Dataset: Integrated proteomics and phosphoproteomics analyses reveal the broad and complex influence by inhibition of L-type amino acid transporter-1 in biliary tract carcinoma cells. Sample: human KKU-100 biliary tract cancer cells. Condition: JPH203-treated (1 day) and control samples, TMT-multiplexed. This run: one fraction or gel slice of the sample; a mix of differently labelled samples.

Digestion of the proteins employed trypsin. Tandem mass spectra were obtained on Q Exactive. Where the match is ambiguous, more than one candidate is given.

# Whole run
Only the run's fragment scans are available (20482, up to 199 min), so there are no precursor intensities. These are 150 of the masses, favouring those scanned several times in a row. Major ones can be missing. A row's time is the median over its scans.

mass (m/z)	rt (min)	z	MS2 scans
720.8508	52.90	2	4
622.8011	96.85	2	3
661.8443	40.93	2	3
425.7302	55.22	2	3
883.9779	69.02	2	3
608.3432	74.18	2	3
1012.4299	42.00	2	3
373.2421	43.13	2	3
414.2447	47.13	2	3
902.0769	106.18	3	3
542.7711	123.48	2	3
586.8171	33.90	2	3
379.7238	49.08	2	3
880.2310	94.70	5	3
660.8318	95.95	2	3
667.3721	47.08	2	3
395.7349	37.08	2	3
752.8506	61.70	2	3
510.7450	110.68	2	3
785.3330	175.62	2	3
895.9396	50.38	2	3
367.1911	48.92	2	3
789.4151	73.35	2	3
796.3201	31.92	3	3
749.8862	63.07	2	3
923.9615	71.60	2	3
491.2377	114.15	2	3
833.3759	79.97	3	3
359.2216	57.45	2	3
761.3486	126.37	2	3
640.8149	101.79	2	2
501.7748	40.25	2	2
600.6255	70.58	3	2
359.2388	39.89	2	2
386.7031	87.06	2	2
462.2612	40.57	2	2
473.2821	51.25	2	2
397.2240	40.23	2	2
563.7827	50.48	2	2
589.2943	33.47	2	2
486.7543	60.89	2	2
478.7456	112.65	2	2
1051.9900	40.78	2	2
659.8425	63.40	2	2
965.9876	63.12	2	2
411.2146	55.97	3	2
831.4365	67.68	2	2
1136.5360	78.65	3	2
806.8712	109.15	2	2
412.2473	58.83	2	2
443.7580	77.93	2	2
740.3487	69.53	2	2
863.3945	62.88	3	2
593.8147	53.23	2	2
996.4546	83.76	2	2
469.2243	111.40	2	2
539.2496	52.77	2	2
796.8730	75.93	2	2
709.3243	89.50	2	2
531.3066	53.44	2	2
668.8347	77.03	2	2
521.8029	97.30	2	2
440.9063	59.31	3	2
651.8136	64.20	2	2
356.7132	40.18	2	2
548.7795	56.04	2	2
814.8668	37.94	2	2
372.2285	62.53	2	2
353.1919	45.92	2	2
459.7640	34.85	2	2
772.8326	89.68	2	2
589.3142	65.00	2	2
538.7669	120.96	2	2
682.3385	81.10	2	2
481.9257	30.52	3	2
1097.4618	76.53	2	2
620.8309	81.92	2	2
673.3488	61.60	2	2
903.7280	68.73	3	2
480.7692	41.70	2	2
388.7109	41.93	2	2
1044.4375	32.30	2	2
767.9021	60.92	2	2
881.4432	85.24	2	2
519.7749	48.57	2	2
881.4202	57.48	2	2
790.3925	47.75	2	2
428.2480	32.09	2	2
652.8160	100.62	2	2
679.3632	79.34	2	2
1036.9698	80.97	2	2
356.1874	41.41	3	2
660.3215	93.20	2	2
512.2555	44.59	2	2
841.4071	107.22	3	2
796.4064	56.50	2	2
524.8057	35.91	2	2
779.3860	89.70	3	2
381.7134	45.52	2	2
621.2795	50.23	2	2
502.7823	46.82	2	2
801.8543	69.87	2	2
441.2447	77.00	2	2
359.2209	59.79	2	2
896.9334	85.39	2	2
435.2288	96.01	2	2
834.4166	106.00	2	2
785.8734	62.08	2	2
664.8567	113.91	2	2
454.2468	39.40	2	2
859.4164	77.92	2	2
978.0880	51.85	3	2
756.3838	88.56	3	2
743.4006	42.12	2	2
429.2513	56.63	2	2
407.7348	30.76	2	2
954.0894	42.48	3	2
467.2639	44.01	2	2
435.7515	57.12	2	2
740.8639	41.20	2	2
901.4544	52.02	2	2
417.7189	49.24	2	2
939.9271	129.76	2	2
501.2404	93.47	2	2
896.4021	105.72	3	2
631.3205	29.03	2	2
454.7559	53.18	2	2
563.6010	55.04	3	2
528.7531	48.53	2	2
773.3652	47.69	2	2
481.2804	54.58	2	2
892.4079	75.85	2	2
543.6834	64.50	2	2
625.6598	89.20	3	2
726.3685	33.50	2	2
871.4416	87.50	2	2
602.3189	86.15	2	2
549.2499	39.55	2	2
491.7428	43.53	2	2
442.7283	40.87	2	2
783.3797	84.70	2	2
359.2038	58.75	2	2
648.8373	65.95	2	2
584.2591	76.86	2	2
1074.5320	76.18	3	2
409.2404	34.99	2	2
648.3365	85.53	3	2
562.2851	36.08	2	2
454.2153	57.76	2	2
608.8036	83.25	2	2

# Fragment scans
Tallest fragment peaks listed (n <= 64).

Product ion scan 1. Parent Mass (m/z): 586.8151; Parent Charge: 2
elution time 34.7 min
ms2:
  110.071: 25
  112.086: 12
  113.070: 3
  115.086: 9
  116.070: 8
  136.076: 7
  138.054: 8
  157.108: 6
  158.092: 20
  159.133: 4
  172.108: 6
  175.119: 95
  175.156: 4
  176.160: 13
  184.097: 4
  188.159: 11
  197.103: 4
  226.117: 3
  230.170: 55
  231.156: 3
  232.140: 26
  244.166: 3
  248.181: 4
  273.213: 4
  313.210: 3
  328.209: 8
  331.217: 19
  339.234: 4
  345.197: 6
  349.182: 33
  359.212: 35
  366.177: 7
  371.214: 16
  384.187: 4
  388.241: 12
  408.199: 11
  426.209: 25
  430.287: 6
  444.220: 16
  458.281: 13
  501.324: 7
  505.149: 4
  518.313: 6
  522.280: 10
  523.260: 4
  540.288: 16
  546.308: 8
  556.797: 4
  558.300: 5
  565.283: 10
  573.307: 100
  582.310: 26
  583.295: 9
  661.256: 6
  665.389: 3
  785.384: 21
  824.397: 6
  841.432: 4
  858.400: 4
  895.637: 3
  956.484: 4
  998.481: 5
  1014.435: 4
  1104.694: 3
Putative IDs:
- [+229.1629]-EVDPDGRR: 95%
Source protein: Dynamin-1-like protein (DNM1L, O00429)
Fragment matches: 175.119 = y1 | 331.217 = y2 | 388.241 = y3 | 359.212 = b1 | 458.281 = b2 | 573.307 = b3 | 785.384 = b5 | 157.108 = y1-H2O | 158.092 = y1-NH3 | 313.210 = y2-H2O | 371.214 = y3-NH3 | 582.310 = y5-H2O | 583.295 = y5-NH3 | 824.397 = b6-H2O | 430.287 = a2 | 426.209 = internal-PDGR | 112.086 = imm R-NH3 | 230.170 = whole tag

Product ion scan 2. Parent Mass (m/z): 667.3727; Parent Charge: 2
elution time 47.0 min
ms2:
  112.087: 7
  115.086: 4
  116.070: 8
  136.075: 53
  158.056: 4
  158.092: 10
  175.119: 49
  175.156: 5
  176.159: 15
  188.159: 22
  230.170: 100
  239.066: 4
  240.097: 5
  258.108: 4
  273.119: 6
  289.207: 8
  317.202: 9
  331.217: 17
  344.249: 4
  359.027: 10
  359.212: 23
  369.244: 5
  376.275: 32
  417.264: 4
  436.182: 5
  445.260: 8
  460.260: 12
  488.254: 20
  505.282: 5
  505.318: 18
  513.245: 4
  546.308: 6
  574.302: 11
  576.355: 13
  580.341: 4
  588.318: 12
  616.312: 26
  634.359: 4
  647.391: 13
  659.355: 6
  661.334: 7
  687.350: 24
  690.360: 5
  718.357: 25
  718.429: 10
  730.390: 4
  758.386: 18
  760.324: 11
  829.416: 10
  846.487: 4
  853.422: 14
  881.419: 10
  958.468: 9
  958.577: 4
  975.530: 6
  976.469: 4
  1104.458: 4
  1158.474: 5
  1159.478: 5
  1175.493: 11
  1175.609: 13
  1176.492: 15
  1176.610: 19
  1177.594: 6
Putative IDs:
- [+229.1629]-EEQAAAEK[+229.1629]: 99%
Source protein: Small ribosomal subunit protein uS2B (RPSA2, A0A8I5KQE6) (or a close relative)
Fragment matches: 376.275 = y1 | 505.318 = y2 | 576.355 = y3 | 647.391 = y4 | 718.429 = y5 | 846.487 = y6 | 975.530 = y7 | 359.212 = b1 | 488.254 = b2 | 616.312 = b3 | 687.350 = b4 | 758.386 = b5 | 829.416 = b6 | 958.468 = b7 | 331.217 = a1 | 460.260 = a2 | 588.318 = a3 | 659.355 = a4 | 730.390 = a5 | 230.170 = whole tag
Further peaks fit a co-eluting peptide: [+229.1629]-SQESGYYDR (2+), giving 175.119 = y1 | 445.260 = b2 | 574.302 = b3 | 661.334 = b4 | 718.357 = b5 | 760.324 = y6 | 881.419 = b6

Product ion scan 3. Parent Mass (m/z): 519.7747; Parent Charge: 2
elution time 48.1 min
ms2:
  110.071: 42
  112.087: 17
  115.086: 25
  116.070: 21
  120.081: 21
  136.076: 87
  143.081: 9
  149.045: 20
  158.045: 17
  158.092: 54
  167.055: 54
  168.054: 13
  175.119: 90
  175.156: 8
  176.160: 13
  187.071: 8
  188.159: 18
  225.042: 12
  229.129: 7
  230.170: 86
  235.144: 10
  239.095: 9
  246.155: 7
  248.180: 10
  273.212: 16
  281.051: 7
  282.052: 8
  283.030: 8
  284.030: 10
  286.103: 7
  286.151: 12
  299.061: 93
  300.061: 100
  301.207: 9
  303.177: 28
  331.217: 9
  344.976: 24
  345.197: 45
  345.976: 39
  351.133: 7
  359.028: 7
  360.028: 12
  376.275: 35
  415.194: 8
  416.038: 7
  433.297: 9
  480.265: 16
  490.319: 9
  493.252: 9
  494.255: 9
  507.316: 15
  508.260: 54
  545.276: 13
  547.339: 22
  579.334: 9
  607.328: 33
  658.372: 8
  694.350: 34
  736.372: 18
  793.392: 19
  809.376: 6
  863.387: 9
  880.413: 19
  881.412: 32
Putative IDs:
- [+229.1629]-DYVEGAR: 99%
Source protein: Microtubule cross-linking factor 1 (MTCL1, Q9Y4B5)
Fragment matches: 175.119 = y1 | 246.155 = y2 | 303.177 = y3 | 694.350 = y6 | 345.197 = b1 | 508.260 = b2 | 607.328 = b3 | 736.372 = b4 | 793.392 = b5 | 158.092 = y1-NH3 | 229.129 = y2-NH3 | 286.151 = y3-NH3 | 415.194 = y4-NH3 | 480.265 = a2 | 579.334 = a3 | 112.087 = imm R-NH3 | 136.076 = imm Y | 230.170 = whole tag

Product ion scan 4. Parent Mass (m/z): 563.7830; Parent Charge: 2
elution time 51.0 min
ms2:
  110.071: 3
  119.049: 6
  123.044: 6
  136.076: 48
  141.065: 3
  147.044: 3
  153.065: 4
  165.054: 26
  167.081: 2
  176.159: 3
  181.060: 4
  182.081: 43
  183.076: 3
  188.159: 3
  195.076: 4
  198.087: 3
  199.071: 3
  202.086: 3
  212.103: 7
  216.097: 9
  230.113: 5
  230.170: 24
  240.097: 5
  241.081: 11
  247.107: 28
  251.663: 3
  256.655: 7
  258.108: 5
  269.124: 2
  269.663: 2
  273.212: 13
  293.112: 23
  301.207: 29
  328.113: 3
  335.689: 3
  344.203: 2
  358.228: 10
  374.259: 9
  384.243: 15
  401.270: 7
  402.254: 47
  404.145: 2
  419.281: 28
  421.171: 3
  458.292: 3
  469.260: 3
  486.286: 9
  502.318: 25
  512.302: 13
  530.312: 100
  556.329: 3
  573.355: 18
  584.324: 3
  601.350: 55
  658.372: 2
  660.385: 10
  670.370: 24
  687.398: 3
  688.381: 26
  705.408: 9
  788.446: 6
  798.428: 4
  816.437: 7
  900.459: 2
Putative IDs:
- [+229.1629]-ATQASQEY: 99%
Source protein: Histone H2AX (H2AX, P16104)
Fragment matches: 182.081 = y1 | 301.207 = b1 | 402.254 = b2 | 530.312 = b3 | 601.350 = b4 | 688.381 = b5 | 816.437 = b6 | 293.112 = y2-H2O | 421.171 = y3-H2O | 384.243 = b2-H2O | 512.302 = b3-H2O | 584.324 = b4-NH3 | 670.370 = b5-H2O | 798.428 = b6-H2O | 273.212 = a1 | 374.259 = a2 | 502.318 = a3 | 573.355 = a4 | 660.385 = a5 | 788.446 = a6 | 198.087 = internal-SQ-H2O | 212.103 = internal-TQ-H2O | 216.097 = internal-SQ | 230.113 = internal-TQ | 240.097 = internal-QE-H2O | 258.108 = internal-QE | 136.076 = imm Y | 230.170 = whole tag

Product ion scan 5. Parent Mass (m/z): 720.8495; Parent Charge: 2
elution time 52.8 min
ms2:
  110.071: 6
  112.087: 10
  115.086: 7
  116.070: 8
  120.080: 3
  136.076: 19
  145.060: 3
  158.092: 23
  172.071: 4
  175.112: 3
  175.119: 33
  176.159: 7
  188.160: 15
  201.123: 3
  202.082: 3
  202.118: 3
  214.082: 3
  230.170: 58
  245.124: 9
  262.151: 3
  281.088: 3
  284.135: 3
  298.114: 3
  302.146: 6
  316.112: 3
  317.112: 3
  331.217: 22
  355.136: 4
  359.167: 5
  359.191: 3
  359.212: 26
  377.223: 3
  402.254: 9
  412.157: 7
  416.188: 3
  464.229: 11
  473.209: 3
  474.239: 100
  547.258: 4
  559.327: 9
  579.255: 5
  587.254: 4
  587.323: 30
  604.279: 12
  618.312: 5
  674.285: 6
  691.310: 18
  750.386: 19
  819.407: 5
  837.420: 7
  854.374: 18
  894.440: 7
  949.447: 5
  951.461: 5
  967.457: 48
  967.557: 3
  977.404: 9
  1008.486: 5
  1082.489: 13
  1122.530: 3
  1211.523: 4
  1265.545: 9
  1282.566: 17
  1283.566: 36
Putative IDs:
- [+229.1629]-EDIYSGGGGGGSR: 99%
Source protein: Heterogeneous nuclear ribonucleoprotein A0 (HNRNPA0, Q13151)
Fragment matches: 175.119 = y1 | 262.151 = y2 | 547.258 = y7 | 604.279 = y8 | 691.310 = y9 | 854.374 = y10 | 967.457 = y11 | 1082.489 = y12 | 359.212 = b1 | 474.239 = b2 | 587.323 = b3 | 750.386 = b4 | 837.420 = b5 | 894.440 = b6 | 951.461 = b7 | 1008.486 = b8 | 1122.530 = b10 | 158.092 = y1-NH3 | 245.124 = y2-NH3 | 302.146 = y3-NH3 | 359.167 = y4-NH3 | 416.188 = y5-NH3 | 473.209 = y6-NH3 | 587.254 = y8-NH3 | 674.285 = y9-NH3 | 949.447 = y11-H2O | 819.407 = b5-H2O | 331.217 = a1 | 559.327 = a3 | 145.060 = internal-SG | 172.071 = internal-GGG | 202.082 = internal-SGG | 112.087 = imm R-NH3 | 136.076 = imm Y | 230.170 = whole tag

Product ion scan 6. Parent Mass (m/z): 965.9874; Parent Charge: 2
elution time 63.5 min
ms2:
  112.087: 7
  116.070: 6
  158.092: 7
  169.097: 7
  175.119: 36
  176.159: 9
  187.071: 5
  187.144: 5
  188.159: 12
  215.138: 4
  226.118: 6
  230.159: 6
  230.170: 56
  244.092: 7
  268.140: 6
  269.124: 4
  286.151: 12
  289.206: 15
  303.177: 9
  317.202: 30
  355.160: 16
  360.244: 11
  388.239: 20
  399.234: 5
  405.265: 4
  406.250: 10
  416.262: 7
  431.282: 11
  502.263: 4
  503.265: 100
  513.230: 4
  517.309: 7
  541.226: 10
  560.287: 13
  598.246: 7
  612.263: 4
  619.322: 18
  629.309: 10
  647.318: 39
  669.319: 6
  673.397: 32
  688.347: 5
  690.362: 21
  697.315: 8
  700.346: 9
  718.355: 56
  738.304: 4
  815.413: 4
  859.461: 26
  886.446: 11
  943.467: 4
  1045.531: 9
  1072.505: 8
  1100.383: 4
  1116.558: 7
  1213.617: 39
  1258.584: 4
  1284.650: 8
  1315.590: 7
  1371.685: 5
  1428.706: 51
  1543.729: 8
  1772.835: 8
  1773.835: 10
Putative IDs:
- [+229.1629]-SADGSAPAGEGEGVTLQR: 99%
Source protein: Large neutral amino acids transporter small subunit 1 (SLC7A5, Q01650)
Fragment matches: 175.119 = y1 | 303.177 = y2 | 416.262 = y3 | 517.309 = y4 | 673.397 = y6 | 859.461 = y8 | 1045.531 = y10 | 1116.558 = y11 | 1213.617 = y12 | 1284.650 = y13 | 1371.685 = y14 | 1428.706 = y15 | 1543.729 = y16 | 317.202 = b1 | 388.239 = b2 | 503.265 = b3 | 560.287 = b4 | 647.318 = b5 | 718.355 = b6 | 815.413 = b7 | 886.446 = b8 | 943.467 = b9 | 1072.505 = b10 | 1258.584 = b12 | 1315.590 = b13 | 158.092 = y1-NH3 | 286.151 = y2-NH3 | 399.234 = y3-NH3 | 629.309 = b5-H2O | 700.346 = b6-H2O | 289.206 = a1 | 360.244 = a2 | 619.322 = a5 | 690.362 = a6 | 169.097 = internal-AP | 187.071 = internal-AD | 187.144 = internal-TL-CO | 215.138 = internal-TL | 226.118 = internal-PAG | 244.092 = internal-ADG | 355.160 = internal-PAGE | 541.226 = internal-PAGEGE | 112.087 = imm R-NH3 | 230.170 = whole tag

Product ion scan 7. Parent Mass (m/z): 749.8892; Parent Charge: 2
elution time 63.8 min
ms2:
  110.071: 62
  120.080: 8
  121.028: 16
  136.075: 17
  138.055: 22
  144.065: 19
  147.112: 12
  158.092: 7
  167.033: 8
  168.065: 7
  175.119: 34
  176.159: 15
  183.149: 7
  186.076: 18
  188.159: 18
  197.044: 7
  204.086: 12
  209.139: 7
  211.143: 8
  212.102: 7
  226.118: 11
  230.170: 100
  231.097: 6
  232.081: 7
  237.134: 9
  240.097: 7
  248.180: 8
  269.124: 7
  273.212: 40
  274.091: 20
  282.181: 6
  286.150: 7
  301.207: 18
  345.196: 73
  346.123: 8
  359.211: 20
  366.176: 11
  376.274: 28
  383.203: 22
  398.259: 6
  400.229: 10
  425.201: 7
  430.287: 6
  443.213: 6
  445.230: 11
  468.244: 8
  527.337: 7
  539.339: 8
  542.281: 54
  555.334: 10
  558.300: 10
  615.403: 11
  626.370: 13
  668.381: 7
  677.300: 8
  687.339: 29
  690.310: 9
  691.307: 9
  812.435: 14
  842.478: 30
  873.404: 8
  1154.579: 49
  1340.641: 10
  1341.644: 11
Putative IDs:
- [+229.1629]-DPLAADESAPQR: 99%
Source protein: Protein LTV1 homolog (LTV1, Q96GA3)
Fragment matches: 175.119 = y1 | 400.229 = y3 | 558.300 = y5 | 687.339 = y6 | 873.404 = y8 | 1154.579 = y11 | 345.196 = b1 | 555.334 = b3 | 626.370 = b4 | 812.435 = b6 | 158.092 = y1-NH3 | 286.150 = y2-NH3 | 383.203 = y3-NH3 | 527.337 = a3 | 282.181 = internal-PLA | 468.244 = internal-PLAAD | 230.170 = whole tag

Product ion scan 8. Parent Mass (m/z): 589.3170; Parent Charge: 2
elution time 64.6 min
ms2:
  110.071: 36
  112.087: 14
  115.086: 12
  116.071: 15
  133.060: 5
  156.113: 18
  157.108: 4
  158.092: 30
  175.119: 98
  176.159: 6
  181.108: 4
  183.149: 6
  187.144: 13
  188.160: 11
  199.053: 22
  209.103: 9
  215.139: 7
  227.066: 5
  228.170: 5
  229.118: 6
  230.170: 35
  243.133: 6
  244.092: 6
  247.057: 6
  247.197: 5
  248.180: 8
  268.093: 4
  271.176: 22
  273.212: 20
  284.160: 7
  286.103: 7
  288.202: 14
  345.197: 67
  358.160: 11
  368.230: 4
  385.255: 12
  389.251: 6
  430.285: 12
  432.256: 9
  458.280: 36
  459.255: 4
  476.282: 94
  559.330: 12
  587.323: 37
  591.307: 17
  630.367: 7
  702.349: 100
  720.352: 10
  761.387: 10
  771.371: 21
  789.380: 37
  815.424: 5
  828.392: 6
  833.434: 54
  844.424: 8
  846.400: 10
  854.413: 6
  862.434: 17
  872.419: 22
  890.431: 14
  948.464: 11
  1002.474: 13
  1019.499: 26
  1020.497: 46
Putative IDs:
- [+229.1629]-DLEDSTLR: 99%
Source protein: Isoform 4 of Inhibitor of nuclear factor kappa-B kinase-interacting protein (IKBIP, Q70UQ0-4)
Fragment matches: 175.119 = y1 | 288.202 = y2 | 389.251 = y3 | 476.282 = y4 | 591.307 = y5 | 720.352 = y6 | 833.434 = y7 | 345.197 = b1 | 458.280 = b2 | 587.323 = b3 | 702.349 = b4 | 789.380 = b5 | 890.431 = b6 | 157.108 = y1-H2O | 158.092 = y1-NH3 | 271.176 = y2-NH3 | 459.255 = y4-NH3 | 815.424 = y7-H2O | 771.371 = b5-H2O | 872.419 = b6-H2O | 430.285 = a2 | 559.330 = a3 | 761.387 = a5 | 862.434 = a6 | 187.144 = internal-TL-CO | 215.139 = internal-TL | 243.133 = internal-LE | 358.160 = internal-LED | 112.087 = imm R-NH3 | 230.170 = whole tag

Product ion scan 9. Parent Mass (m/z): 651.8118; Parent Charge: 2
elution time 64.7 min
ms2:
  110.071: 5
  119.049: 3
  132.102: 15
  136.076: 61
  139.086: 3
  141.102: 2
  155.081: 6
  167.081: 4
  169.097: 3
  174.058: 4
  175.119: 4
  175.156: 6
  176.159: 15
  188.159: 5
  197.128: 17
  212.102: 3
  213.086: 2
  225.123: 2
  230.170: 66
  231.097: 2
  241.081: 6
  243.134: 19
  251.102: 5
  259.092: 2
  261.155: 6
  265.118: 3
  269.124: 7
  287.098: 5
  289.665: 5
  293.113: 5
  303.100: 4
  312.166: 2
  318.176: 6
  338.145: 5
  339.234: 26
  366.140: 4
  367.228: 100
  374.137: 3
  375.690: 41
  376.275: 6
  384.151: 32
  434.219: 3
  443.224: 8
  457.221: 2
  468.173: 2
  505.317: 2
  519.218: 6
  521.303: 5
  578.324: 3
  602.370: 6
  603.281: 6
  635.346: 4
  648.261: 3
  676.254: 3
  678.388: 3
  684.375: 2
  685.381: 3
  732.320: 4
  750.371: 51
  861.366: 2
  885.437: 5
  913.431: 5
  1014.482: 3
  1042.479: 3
Putative IDs:
- [+229.1629]-HPGGGDYEEL: 99%
Source protein: Rab-like protein 6 (RABL6, Q3YEC7)
Fragment matches: 132.102 = y1 | 367.228 = b1 | 521.303 = b3 | 578.324 = b4 | 635.346 = b5 | 318.176 = b5²⁺ | 750.371 = b6 | 375.690 = b6²⁺ | 913.431 = b7 | 457.221 = b7²⁺ | 1042.479 = b8 | 243.134 = y2-H2O | 339.234 = a1 | 885.437 = a7 | 1014.482 = a8 | 155.081 = internal-PG | 212.102 = internal-PGG | 231.097 = internal-EE-CO | 241.081 = internal-EE-H2O | 259.092 = internal-EE | 265.118 = internal-YE-CO | 269.124 = internal-PGGG | 287.098 = internal-GGGD | 293.113 = internal-YE | 384.151 = internal-PGGGD | 110.071 = imm H | 136.076 = imm Y | 230.170 = whole tag

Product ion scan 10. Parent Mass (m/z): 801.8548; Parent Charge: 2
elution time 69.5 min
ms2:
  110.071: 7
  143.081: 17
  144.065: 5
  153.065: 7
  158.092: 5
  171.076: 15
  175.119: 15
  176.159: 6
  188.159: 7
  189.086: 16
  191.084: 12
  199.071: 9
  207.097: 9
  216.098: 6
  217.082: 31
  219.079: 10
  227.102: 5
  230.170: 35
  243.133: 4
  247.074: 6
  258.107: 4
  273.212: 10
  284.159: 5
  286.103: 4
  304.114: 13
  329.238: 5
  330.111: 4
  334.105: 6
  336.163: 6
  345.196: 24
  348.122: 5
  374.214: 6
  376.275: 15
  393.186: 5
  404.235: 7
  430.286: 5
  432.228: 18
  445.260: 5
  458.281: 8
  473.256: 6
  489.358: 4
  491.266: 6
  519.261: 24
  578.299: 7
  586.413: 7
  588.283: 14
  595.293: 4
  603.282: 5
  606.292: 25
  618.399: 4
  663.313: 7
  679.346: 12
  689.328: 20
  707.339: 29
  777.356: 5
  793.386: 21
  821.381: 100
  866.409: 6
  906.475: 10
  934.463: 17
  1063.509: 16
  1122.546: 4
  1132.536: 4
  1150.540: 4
Putative IDs:
- [+229.1629]-DSSSTNLESMDTS: 99%
Source protein: Cullin-associated NEDD8-dissociated protein 1 (CAND1, Q86VP6)
Fragment matches: 207.097 = y2 | 345.196 = b1 | 432.228 = b2 | 519.261 = b3 | 606.292 = b4 | 707.339 = b5 | 821.381 = b6 | 934.463 = b7 | 1063.509 = b8 | 1150.540 = b9 | 189.086 = y2-H2O | 304.114 = y3-H2O | 588.283 = b4-H2O | 689.328 = b5-H2O | 1132.536 = b9-H2O | 404.235 = a2 | 491.266 = a3 | 578.299 = a4 | 679.346 = a5 | 793.386 = a6 | 906.475 = a7 | 1122.546 = a9 | 191.084 = internal-SM-CO | 199.071 = internal-ES-H2O | 216.098 = internal-TN | 217.082 = internal-ES | 219.079 = internal-SM | 243.133 = internal-LE | 247.074 = internal-MD | 330.111 = internal-ESM-H2O | 334.105 = internal-SMD | 348.122 = internal-ESM | 230.170 = whole tag

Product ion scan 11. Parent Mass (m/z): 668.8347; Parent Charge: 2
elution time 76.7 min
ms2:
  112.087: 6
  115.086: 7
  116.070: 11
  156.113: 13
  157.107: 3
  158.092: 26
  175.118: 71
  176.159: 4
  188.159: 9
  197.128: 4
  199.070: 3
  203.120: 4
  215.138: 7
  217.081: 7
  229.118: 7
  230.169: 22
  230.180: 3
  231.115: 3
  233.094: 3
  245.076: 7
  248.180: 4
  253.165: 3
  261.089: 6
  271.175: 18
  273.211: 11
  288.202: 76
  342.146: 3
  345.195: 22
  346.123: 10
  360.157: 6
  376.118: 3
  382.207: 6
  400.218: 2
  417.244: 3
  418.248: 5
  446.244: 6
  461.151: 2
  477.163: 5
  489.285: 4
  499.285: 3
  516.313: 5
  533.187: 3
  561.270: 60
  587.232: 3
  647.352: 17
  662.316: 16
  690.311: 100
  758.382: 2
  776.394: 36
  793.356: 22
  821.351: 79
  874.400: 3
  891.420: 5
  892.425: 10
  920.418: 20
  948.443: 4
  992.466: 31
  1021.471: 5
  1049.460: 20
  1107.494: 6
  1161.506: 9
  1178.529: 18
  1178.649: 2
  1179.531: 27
Putative IDs:
- [+229.1629]-N[+0.9840]TDEMVELR: 99%
Source protein: Heterogeneous nuclear ribonucleoprotein K (HNRNPK, P61978)
Fragment matches: 175.118 = y1 | 288.202 = y2 | 417.244 = y3 | 516.313 = y4 | 647.352 = y5 | 776.394 = y6 | 891.420 = y7 | 992.466 = y8 | 345.195 = b1 | 446.244 = b2 | 561.270 = b3 | 690.311 = b4 | 821.351 = b5 | 920.418 = b6 | 1049.460 = b7 | 157.107 = y1-H2O | 158.092 = y1-NH3 | 271.175 = y2-NH3 | 400.218 = y3-NH3 | 499.285 = y4-NH3 | 758.382 = y6-H2O | 874.400 = y7-NH3 | 418.248 = a2 | 662.316 = a4 | 793.356 = a5 | 892.425 = a6 | 1021.471 = a7 | 199.070 = internal-TD-H2O | 203.120 = internal-MV-CO | 217.081 = internal-TD | 229.118 = internal-VE | 231.115 = internal-MV | 233.094 = internal-EM-CO | 245.076 = internal-DE | 261.089 = internal-EM | 342.146 = internal-EMV-H2O | 346.123 = internal-TDE | 360.157 = internal-EMV | 376.118 = internal-DEM | 477.163 = internal-TDEM | 112.087 = imm R-NH3 | 230.169 = whole tag

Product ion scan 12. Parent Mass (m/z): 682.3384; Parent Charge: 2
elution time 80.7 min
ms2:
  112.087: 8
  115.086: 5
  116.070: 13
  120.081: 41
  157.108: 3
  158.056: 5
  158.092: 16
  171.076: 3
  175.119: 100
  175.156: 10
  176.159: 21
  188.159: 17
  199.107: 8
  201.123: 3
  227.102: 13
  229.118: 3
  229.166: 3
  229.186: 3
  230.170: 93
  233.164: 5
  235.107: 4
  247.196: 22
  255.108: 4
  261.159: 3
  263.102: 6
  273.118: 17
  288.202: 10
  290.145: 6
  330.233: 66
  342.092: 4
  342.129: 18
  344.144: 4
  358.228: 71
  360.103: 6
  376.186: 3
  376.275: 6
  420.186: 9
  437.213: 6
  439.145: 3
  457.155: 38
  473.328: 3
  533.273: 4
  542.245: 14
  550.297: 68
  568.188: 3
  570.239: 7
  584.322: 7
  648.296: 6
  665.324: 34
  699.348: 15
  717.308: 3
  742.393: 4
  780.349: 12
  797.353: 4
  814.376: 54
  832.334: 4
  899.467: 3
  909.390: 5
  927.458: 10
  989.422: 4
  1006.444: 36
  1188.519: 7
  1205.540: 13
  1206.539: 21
Putative IDs:
- [+229.1629]-QPEDDLFDR: 99%
Source protein: DNA topoisomerase 1 (TOP1, P11387)
Fragment matches: 175.119 = y1 | 290.145 = y2 | 437.213 = y3 | 550.297 = y4 | 665.324 = y5 | 780.349 = y6 | 909.390 = y7 | 1006.444 = y8 | 358.228 = b1 | 584.322 = b3 | 699.348 = b4 | 814.376 = b5 | 927.458 = b6 | 157.108 = y1-H2O | 158.092 = y1-NH3 | 273.118 = y2-NH3 | 420.186 = y3-NH3 | 533.273 = y4-NH3 | 648.296 = y5-NH3 | 989.422 = y8-NH3 | 797.353 = b5-NH3 | 330.233 = a1 | 899.467 = a6 | 199.107 = internal-PE-CO | 201.123 = internal-DL-CO | 227.102 = internal-PE | 229.118 = internal-DL | 233.164 = internal-LF-CO | 235.107 = internal-FD-CO | 261.159 = internal-LF | 263.102 = internal-FD | 342.092 = internal-EDD-H2O | 342.129 = internal-PED | 344.144 = internal-DDL | 360.103 = internal-EDD | 376.186 = internal-DLF | 457.155 = internal-PEDD | 570.239 = internal-PEDDL | 717.308 = internal-PEDDLF | 112.087 = imm R-NH3 | 120.081 = imm F | 230.170 = whole tag

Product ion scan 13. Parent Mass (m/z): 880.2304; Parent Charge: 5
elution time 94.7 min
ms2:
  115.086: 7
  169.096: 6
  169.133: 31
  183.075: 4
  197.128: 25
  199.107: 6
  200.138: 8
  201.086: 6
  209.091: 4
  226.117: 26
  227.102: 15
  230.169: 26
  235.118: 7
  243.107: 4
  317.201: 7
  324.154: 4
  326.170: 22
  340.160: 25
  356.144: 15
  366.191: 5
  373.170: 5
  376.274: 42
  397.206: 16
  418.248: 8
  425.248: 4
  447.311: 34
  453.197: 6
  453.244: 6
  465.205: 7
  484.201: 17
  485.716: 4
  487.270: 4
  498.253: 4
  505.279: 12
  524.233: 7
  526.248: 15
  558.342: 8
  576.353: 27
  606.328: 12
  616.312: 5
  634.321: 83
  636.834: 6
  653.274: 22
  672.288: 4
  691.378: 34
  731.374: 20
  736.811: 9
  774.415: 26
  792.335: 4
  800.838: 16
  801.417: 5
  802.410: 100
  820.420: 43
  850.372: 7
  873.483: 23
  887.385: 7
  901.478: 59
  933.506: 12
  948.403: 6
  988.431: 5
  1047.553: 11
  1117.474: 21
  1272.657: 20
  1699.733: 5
Putative IDs:
- [+229.1629]-STSEPAVPPEEAEPHTEPEEQVPVEAEPQNIEDEAK[+229.1629]: 90%
Source protein: Aspartyl/asparaginyl beta-hydroxylase (ASPH, Q12797)
Fragment matches: 376.274 = y1 | 447.311 = y2 | 576.353 = y3 | 691.378 = y4 | 820.420 = y5 | 933.506 = y6 | 1047.553 = y7 | 1272.657 = y9 | 636.834 = y9²⁺ | 317.201 = b1 | 418.248 = b2 | 505.279 = b3 | 634.321 = b4 | 731.374 = b5 | 802.410 = b6 | 901.478 = b7 | 558.342 = y3-H2O | 487.270 = b3-H2O | 616.312 = b4-H2O | 606.328 = a4 | 774.415 = a6 | 873.483 = a7 | 169.096 = internal-PA | 169.133 = internal-VP-CO | 183.075 = internal-EA-H2O | 197.128 = internal-VP | 199.107 = internal-EP-CO | 201.086 = internal-EA | 209.091 = internal-EP-H2O | 226.117 = internal-PQ | 227.102 = internal-EP | 235.118 = internal-PH | 243.107 = internal-QN | 324.154 = internal-PPE | 326.170 = internal-PVE | 340.160 = internal-PQN | 356.144 = internal-PEE | 397.206 = internal-EPAV | 453.197 = internal-PPEE | 453.244 = internal-PQNI | 465.205 = internal-EPHT | 484.201 = internal-PEEQ | 524.233 = internal-PPEEA | 526.248 = internal-PVEAE | 653.274 = internal-PPEEAE | 230.169 = whole tag

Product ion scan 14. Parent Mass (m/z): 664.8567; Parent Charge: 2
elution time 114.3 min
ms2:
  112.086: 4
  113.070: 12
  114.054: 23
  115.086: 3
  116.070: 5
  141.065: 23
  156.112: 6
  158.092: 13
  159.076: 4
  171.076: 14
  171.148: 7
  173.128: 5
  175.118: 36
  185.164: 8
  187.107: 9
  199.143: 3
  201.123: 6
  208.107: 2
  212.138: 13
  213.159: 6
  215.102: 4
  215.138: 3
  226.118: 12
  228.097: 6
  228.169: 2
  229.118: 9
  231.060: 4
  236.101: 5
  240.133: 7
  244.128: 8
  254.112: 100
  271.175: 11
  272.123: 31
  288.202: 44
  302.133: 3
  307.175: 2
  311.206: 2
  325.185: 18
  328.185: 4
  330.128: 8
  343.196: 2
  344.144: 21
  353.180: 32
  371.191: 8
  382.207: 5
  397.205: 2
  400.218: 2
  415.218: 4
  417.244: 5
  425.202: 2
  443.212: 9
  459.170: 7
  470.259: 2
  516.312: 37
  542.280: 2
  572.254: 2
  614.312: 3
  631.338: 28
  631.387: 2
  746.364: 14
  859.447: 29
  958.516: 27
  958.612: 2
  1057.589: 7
Putative IDs:
- [+42.0106]-AGTVVLDDVELR: 99%
Source protein: DNA replication licensing factor MCM3 (MCM3, P25205)
Fragment matches: 175.118 = y1 | 288.202 = y2 | 417.244 = y3 | 516.312 = y4 | 631.338 = y5 | 746.364 = y6 | 859.447 = y7 | 958.516 = y8 | 1057.589 = y9 | 114.054 = b1 | 171.076 = b2 | 272.123 = b3 | 371.191 = b4 | 470.259 = b5 | 158.092 = y1-NH3 | 271.175 = y2-NH3 | 400.218 = y3-NH3 | 614.312 = y5-NH3 | 254.112 = b3-H2O | 353.180 = b4-H2O | 244.128 = a3 | 343.196 = a4 | 141.065 = internal-GT-H2O | 159.076 = internal-GT | 171.148 = internal-VV-CO | 173.128 = internal-TV-CO | 185.164 = internal-VL-CO | 187.107 = internal-DV-CO | 199.143 = internal-VV | 201.123 = internal-TV | 213.159 = internal-VL | 215.102 = internal-DV | 229.118 = internal-LD | 231.060 = internal-DD | 328.185 = internal-VLD | 330.128 = internal-DDV | 344.144 = internal-LDD | 443.212 = internal-VLDD | 459.170 = internal-DDVE | 112.086 = imm R-NH3

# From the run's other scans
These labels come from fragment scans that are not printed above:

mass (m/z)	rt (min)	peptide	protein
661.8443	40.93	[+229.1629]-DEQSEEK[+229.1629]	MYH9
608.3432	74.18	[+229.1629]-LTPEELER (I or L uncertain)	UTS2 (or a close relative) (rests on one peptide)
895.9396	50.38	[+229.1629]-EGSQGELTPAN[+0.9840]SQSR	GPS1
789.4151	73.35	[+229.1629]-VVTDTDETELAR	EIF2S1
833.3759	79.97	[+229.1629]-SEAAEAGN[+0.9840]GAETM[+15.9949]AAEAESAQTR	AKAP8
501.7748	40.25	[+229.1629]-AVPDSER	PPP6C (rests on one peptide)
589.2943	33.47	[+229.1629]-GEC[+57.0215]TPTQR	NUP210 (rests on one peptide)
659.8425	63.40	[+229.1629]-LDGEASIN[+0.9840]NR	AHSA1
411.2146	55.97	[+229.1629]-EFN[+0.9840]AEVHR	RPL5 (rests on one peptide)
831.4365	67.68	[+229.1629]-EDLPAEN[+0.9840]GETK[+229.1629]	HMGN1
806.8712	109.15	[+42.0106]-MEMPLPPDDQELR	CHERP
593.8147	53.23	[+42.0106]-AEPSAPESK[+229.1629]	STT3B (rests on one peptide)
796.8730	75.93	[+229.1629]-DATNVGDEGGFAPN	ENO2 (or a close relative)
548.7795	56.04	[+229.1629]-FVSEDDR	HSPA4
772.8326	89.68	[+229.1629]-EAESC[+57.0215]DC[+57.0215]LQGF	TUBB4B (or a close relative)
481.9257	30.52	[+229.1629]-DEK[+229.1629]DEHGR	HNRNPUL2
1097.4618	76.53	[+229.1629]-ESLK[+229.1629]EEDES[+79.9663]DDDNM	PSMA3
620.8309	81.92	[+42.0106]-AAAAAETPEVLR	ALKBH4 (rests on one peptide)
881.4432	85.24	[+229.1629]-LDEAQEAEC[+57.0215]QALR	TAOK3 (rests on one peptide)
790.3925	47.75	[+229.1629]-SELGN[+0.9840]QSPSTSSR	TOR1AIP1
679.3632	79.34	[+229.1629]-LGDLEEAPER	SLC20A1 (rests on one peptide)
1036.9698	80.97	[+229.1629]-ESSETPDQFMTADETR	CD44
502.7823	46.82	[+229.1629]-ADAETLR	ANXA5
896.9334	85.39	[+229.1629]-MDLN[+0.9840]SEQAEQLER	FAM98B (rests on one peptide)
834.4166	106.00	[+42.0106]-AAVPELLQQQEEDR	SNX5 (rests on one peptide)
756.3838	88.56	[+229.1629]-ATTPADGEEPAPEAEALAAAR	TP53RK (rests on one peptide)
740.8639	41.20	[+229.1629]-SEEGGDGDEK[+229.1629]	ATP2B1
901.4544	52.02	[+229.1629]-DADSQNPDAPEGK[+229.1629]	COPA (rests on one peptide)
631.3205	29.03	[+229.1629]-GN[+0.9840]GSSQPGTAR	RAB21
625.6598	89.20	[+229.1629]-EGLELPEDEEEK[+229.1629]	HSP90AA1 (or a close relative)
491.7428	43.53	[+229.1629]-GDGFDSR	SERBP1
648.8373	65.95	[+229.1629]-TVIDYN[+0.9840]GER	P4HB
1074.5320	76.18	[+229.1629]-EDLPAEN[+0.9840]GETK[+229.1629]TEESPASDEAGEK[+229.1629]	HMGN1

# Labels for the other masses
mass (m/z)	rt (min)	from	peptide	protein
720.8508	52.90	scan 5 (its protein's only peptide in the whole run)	[+229.1629]-EDIYSGGGGGGSR	HNRNPA0 (rests on one peptide)
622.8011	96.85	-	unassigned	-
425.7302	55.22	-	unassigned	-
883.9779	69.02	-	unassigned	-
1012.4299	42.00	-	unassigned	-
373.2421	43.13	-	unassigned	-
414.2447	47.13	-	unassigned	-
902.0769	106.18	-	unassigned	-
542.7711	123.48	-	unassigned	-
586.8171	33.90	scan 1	[+229.1629]-EVDPDGRR	DNM1L
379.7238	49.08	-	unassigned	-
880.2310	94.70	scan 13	[+229.1629]-STSEPAVPPEEAEPHTEPEEQVPVEAEPQNIEDEAK[+229.1629]	ASPH
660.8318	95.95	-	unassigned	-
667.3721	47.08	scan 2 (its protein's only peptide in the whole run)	[+229.1629]-EEQAAAEK[+229.1629]	RPSA2 (or a close relative) (rests on one peptide)
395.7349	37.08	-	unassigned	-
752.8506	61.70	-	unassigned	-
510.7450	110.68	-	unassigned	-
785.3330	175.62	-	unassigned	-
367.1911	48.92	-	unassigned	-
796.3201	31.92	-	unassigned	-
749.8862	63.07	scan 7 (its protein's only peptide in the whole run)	[+229.1629]-DPLAADESAPQR	LTV1 (rests on one peptide)
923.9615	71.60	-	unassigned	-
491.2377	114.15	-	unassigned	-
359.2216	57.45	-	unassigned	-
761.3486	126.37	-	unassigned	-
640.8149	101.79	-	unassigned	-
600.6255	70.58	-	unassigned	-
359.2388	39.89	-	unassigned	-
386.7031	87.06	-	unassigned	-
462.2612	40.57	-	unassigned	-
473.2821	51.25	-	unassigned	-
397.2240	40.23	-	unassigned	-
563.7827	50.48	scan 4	[+229.1629]-ATQASQEY	H2AX
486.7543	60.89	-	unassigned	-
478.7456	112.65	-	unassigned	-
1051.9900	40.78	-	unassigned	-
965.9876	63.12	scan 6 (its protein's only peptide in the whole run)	[+229.1629]-SADGSAPAGEGEGVTLQR	SLC7A5 (rests on one peptide)
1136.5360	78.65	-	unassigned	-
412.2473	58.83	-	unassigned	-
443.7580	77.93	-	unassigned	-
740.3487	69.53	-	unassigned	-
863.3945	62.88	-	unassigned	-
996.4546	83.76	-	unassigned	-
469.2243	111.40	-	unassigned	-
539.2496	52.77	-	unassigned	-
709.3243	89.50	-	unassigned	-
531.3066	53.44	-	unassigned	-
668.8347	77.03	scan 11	[+229.1629]-N[+0.9840]TDEMVELR	HNRNPK
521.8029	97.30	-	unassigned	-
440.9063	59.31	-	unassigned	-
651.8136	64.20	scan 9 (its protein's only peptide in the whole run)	[+229.1629]-HPGGGDYEEL	RABL6 (rests on one peptide)
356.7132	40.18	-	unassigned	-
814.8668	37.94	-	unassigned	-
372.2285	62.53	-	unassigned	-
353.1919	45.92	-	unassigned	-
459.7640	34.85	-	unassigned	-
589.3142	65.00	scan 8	[+229.1629]-DLEDSTLR	IKBIP
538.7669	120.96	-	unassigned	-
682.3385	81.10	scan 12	[+229.1629]-QPEDDLFDR	TOP1
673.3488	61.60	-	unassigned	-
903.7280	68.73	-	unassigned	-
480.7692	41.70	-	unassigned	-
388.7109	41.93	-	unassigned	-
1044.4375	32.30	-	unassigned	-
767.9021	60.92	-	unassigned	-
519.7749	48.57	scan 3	[+229.1629]-DYVEGAR	MTCL1
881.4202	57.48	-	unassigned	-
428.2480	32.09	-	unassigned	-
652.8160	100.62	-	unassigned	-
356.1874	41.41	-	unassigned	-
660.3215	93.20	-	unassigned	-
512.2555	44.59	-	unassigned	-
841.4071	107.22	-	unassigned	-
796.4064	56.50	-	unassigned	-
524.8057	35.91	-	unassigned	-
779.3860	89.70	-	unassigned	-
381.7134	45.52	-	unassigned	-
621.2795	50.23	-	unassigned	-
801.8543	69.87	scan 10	[+229.1629]-DSSSTNLESMDTS	CAND1
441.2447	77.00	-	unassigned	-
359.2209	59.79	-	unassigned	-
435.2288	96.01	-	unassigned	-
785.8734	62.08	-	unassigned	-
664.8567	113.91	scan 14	[+42.0106]-AGTVVLDDVELR	MCM3
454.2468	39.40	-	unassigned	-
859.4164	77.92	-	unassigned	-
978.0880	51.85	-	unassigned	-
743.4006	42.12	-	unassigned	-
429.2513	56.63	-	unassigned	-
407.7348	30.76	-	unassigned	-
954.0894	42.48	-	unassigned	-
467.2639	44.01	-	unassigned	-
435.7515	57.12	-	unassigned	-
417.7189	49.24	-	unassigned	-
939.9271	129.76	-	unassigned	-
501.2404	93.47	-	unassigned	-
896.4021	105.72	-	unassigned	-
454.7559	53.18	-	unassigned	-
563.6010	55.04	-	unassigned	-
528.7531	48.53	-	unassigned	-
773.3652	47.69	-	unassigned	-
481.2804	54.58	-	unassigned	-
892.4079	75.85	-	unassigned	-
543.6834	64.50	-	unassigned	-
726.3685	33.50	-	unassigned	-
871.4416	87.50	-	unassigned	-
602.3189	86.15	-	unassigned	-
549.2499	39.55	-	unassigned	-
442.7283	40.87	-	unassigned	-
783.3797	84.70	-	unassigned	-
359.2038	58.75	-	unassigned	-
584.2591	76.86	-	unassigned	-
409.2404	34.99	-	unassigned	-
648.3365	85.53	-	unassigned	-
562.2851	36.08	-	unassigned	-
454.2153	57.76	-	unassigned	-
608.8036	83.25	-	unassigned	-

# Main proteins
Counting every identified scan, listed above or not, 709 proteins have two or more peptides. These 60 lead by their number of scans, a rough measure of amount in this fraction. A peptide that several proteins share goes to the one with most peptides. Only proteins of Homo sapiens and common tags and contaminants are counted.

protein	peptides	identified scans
Plectin (PLEC, Q15149)	47	61
Myosin-9 (MYH9, P35579)	16	36
Eukaryotic translation initiation factor 3 subunit A (EIF3A, Q14152)	25	34
Endoplasmin (HSP90B1, P14625)	8	31
Keratin, type II cytoskeletal 8 (KRT8, P05787)	8	29
Heat shock protein HSP 90-alpha (HSP90AA1, P07900)	8	26
Nucleolin (NCL, P19338)	8	24
Prelamin-A/C (LMNA, P02545)	11	22
Keratin, type I cytoskeletal 18 (KRT18, P05783)	7	22
Prothymosin alpha (PTMA, P06454)	4	22
Aspartyl/asparaginyl beta-hydroxylase (ASPH, Q12797)	4	17
Calnexin (CANX, P27824)	8	16
Heterogeneous nuclear ribonucleoprotein K (HNRNPK, P61978)	4	16
Serine/arginine repetitive matrix protein 2 (SRRM2, Q9UQ35)	12	15
Protein disulfide-isomerase (P4HB, P07237)	10	14
Lamin-B1 (LMNB1, P20700)	7	14
Heat shock protein HSP 90-beta (HSP90AB1, P08238)	4	14
Bcl-2-associated transcription factor 1 (BCLAF1, Q9NYF8)	11	13
Transitional endoplasmic reticulum ATPase (VCP, P55072)	9	13
Thyroid hormone receptor-associated protein 3 (THRAP3, Q9Y2W1)	7	13
Protein disulfide-isomerase A4 (PDIA4, P13667)	5	13
Serine/arginine-rich splicing factor 2 (SRSF2, Q01130)	2	13
Eukaryotic translation initiation factor 4B (EIF4B, P23588)	8	12
Ribosome-binding protein 1 (RRBP1, Q9P2E9)	8	12
SWI/SNF-related matrix-associated actin-dependent regulator of chromatin subfamily A member 5 (SMARCA5, O60264)	7	12
Vinculin (VCL, P18206)	7	12
TATA-binding protein-associated factor 2N (TAF15, Q92804)	7	12
Stress-70 protein, mitochondrial (HSPA9, P38646)	5	12
Nucleophosmin (NPM1, P06748)	5	12
Pyruvate kinase PKM (PKM, P14618)	5	12
Annexin A1 (ANXA1, P04083)	3	12
CD44 antigen (CD44, P16070)	2	12
T-complex protein 1 subunit alpha (TCP1, P17987)	2	12
E3 SUMO-protein ligase RanBP2 (RANBP2, P49792)	9	11
Eukaryotic translation initiation factor 4 gamma 1 (EIF4G1, Q04637)	8	11
DNA topoisomerase 1 (TOP1, P11387)	7	11
RNA-binding motif protein, X chromosome (RBMX, P38159) (or a close relative)	7	11
Isoform 2 of Tropomyosin alpha-3 chain (TPM3, P06753-2)	7	11
Heterogeneous nuclear ribonucleoproteins A2/B1 (HNRNPA2B1, P22626)	6	11
Heat shock 70 kDa protein 4 (HSPA4, P34932)	6	11
Heat shock cognate 71 kDa protein (HSPA8, P11142)	5	11
Splicing factor, proline- and glutamine-rich (SFPQ, P23246)	5	11
T-complex protein 1 subunit theta (CCT8, P50990)	3	11
Integrin beta-1 (ITGB1, P05556)	3	11
Nucleoprotein TPR (TPR, P12270)	8	10
Actin, cytoplasmic 1 (ACTB, P60709) (or a close relative)	5	10
Interleukin enhancer-binding factor 3 (ILF3, Q12906)	5	10
Y-box-binding protein 1 (YBX1, P67809)	5	10
U1 small nuclear ribonucleoprotein 70 kDa (SNRNP70, P08621)	3	10
Ras GTPase-activating-like protein IQGAP1 (IQGAP1, P46940)	3	10
Proliferation-associated protein 2G4 (PA2G4, Q9UQ80)	2	10
PDZ and LIM domain protein 5 (PDLIM5, Q96HC4)	2	10
Cytoplasmic dynein 1 heavy chain 1 (DYNC1H1, Q14204)	8	9
Talin-1 (TLN1, Q9Y490)	8	9
Cytoskeleton-associated protein 4 (CKAP4, Q07065)	6	9
Ubiquitin-like modifier-activating enzyme 1 (UBA1, P22314)	6	9
Isoform 3 of Caldesmon (CALD1, Q05682-3)	6	9
Moesin (MSN, P26038)	5	9
Hepatoma-derived growth factor (HDGF, P51858)	5	9
Eukaryotic translation initiation factor 2 subunit 1 (EIF2S1, P05198)	4	9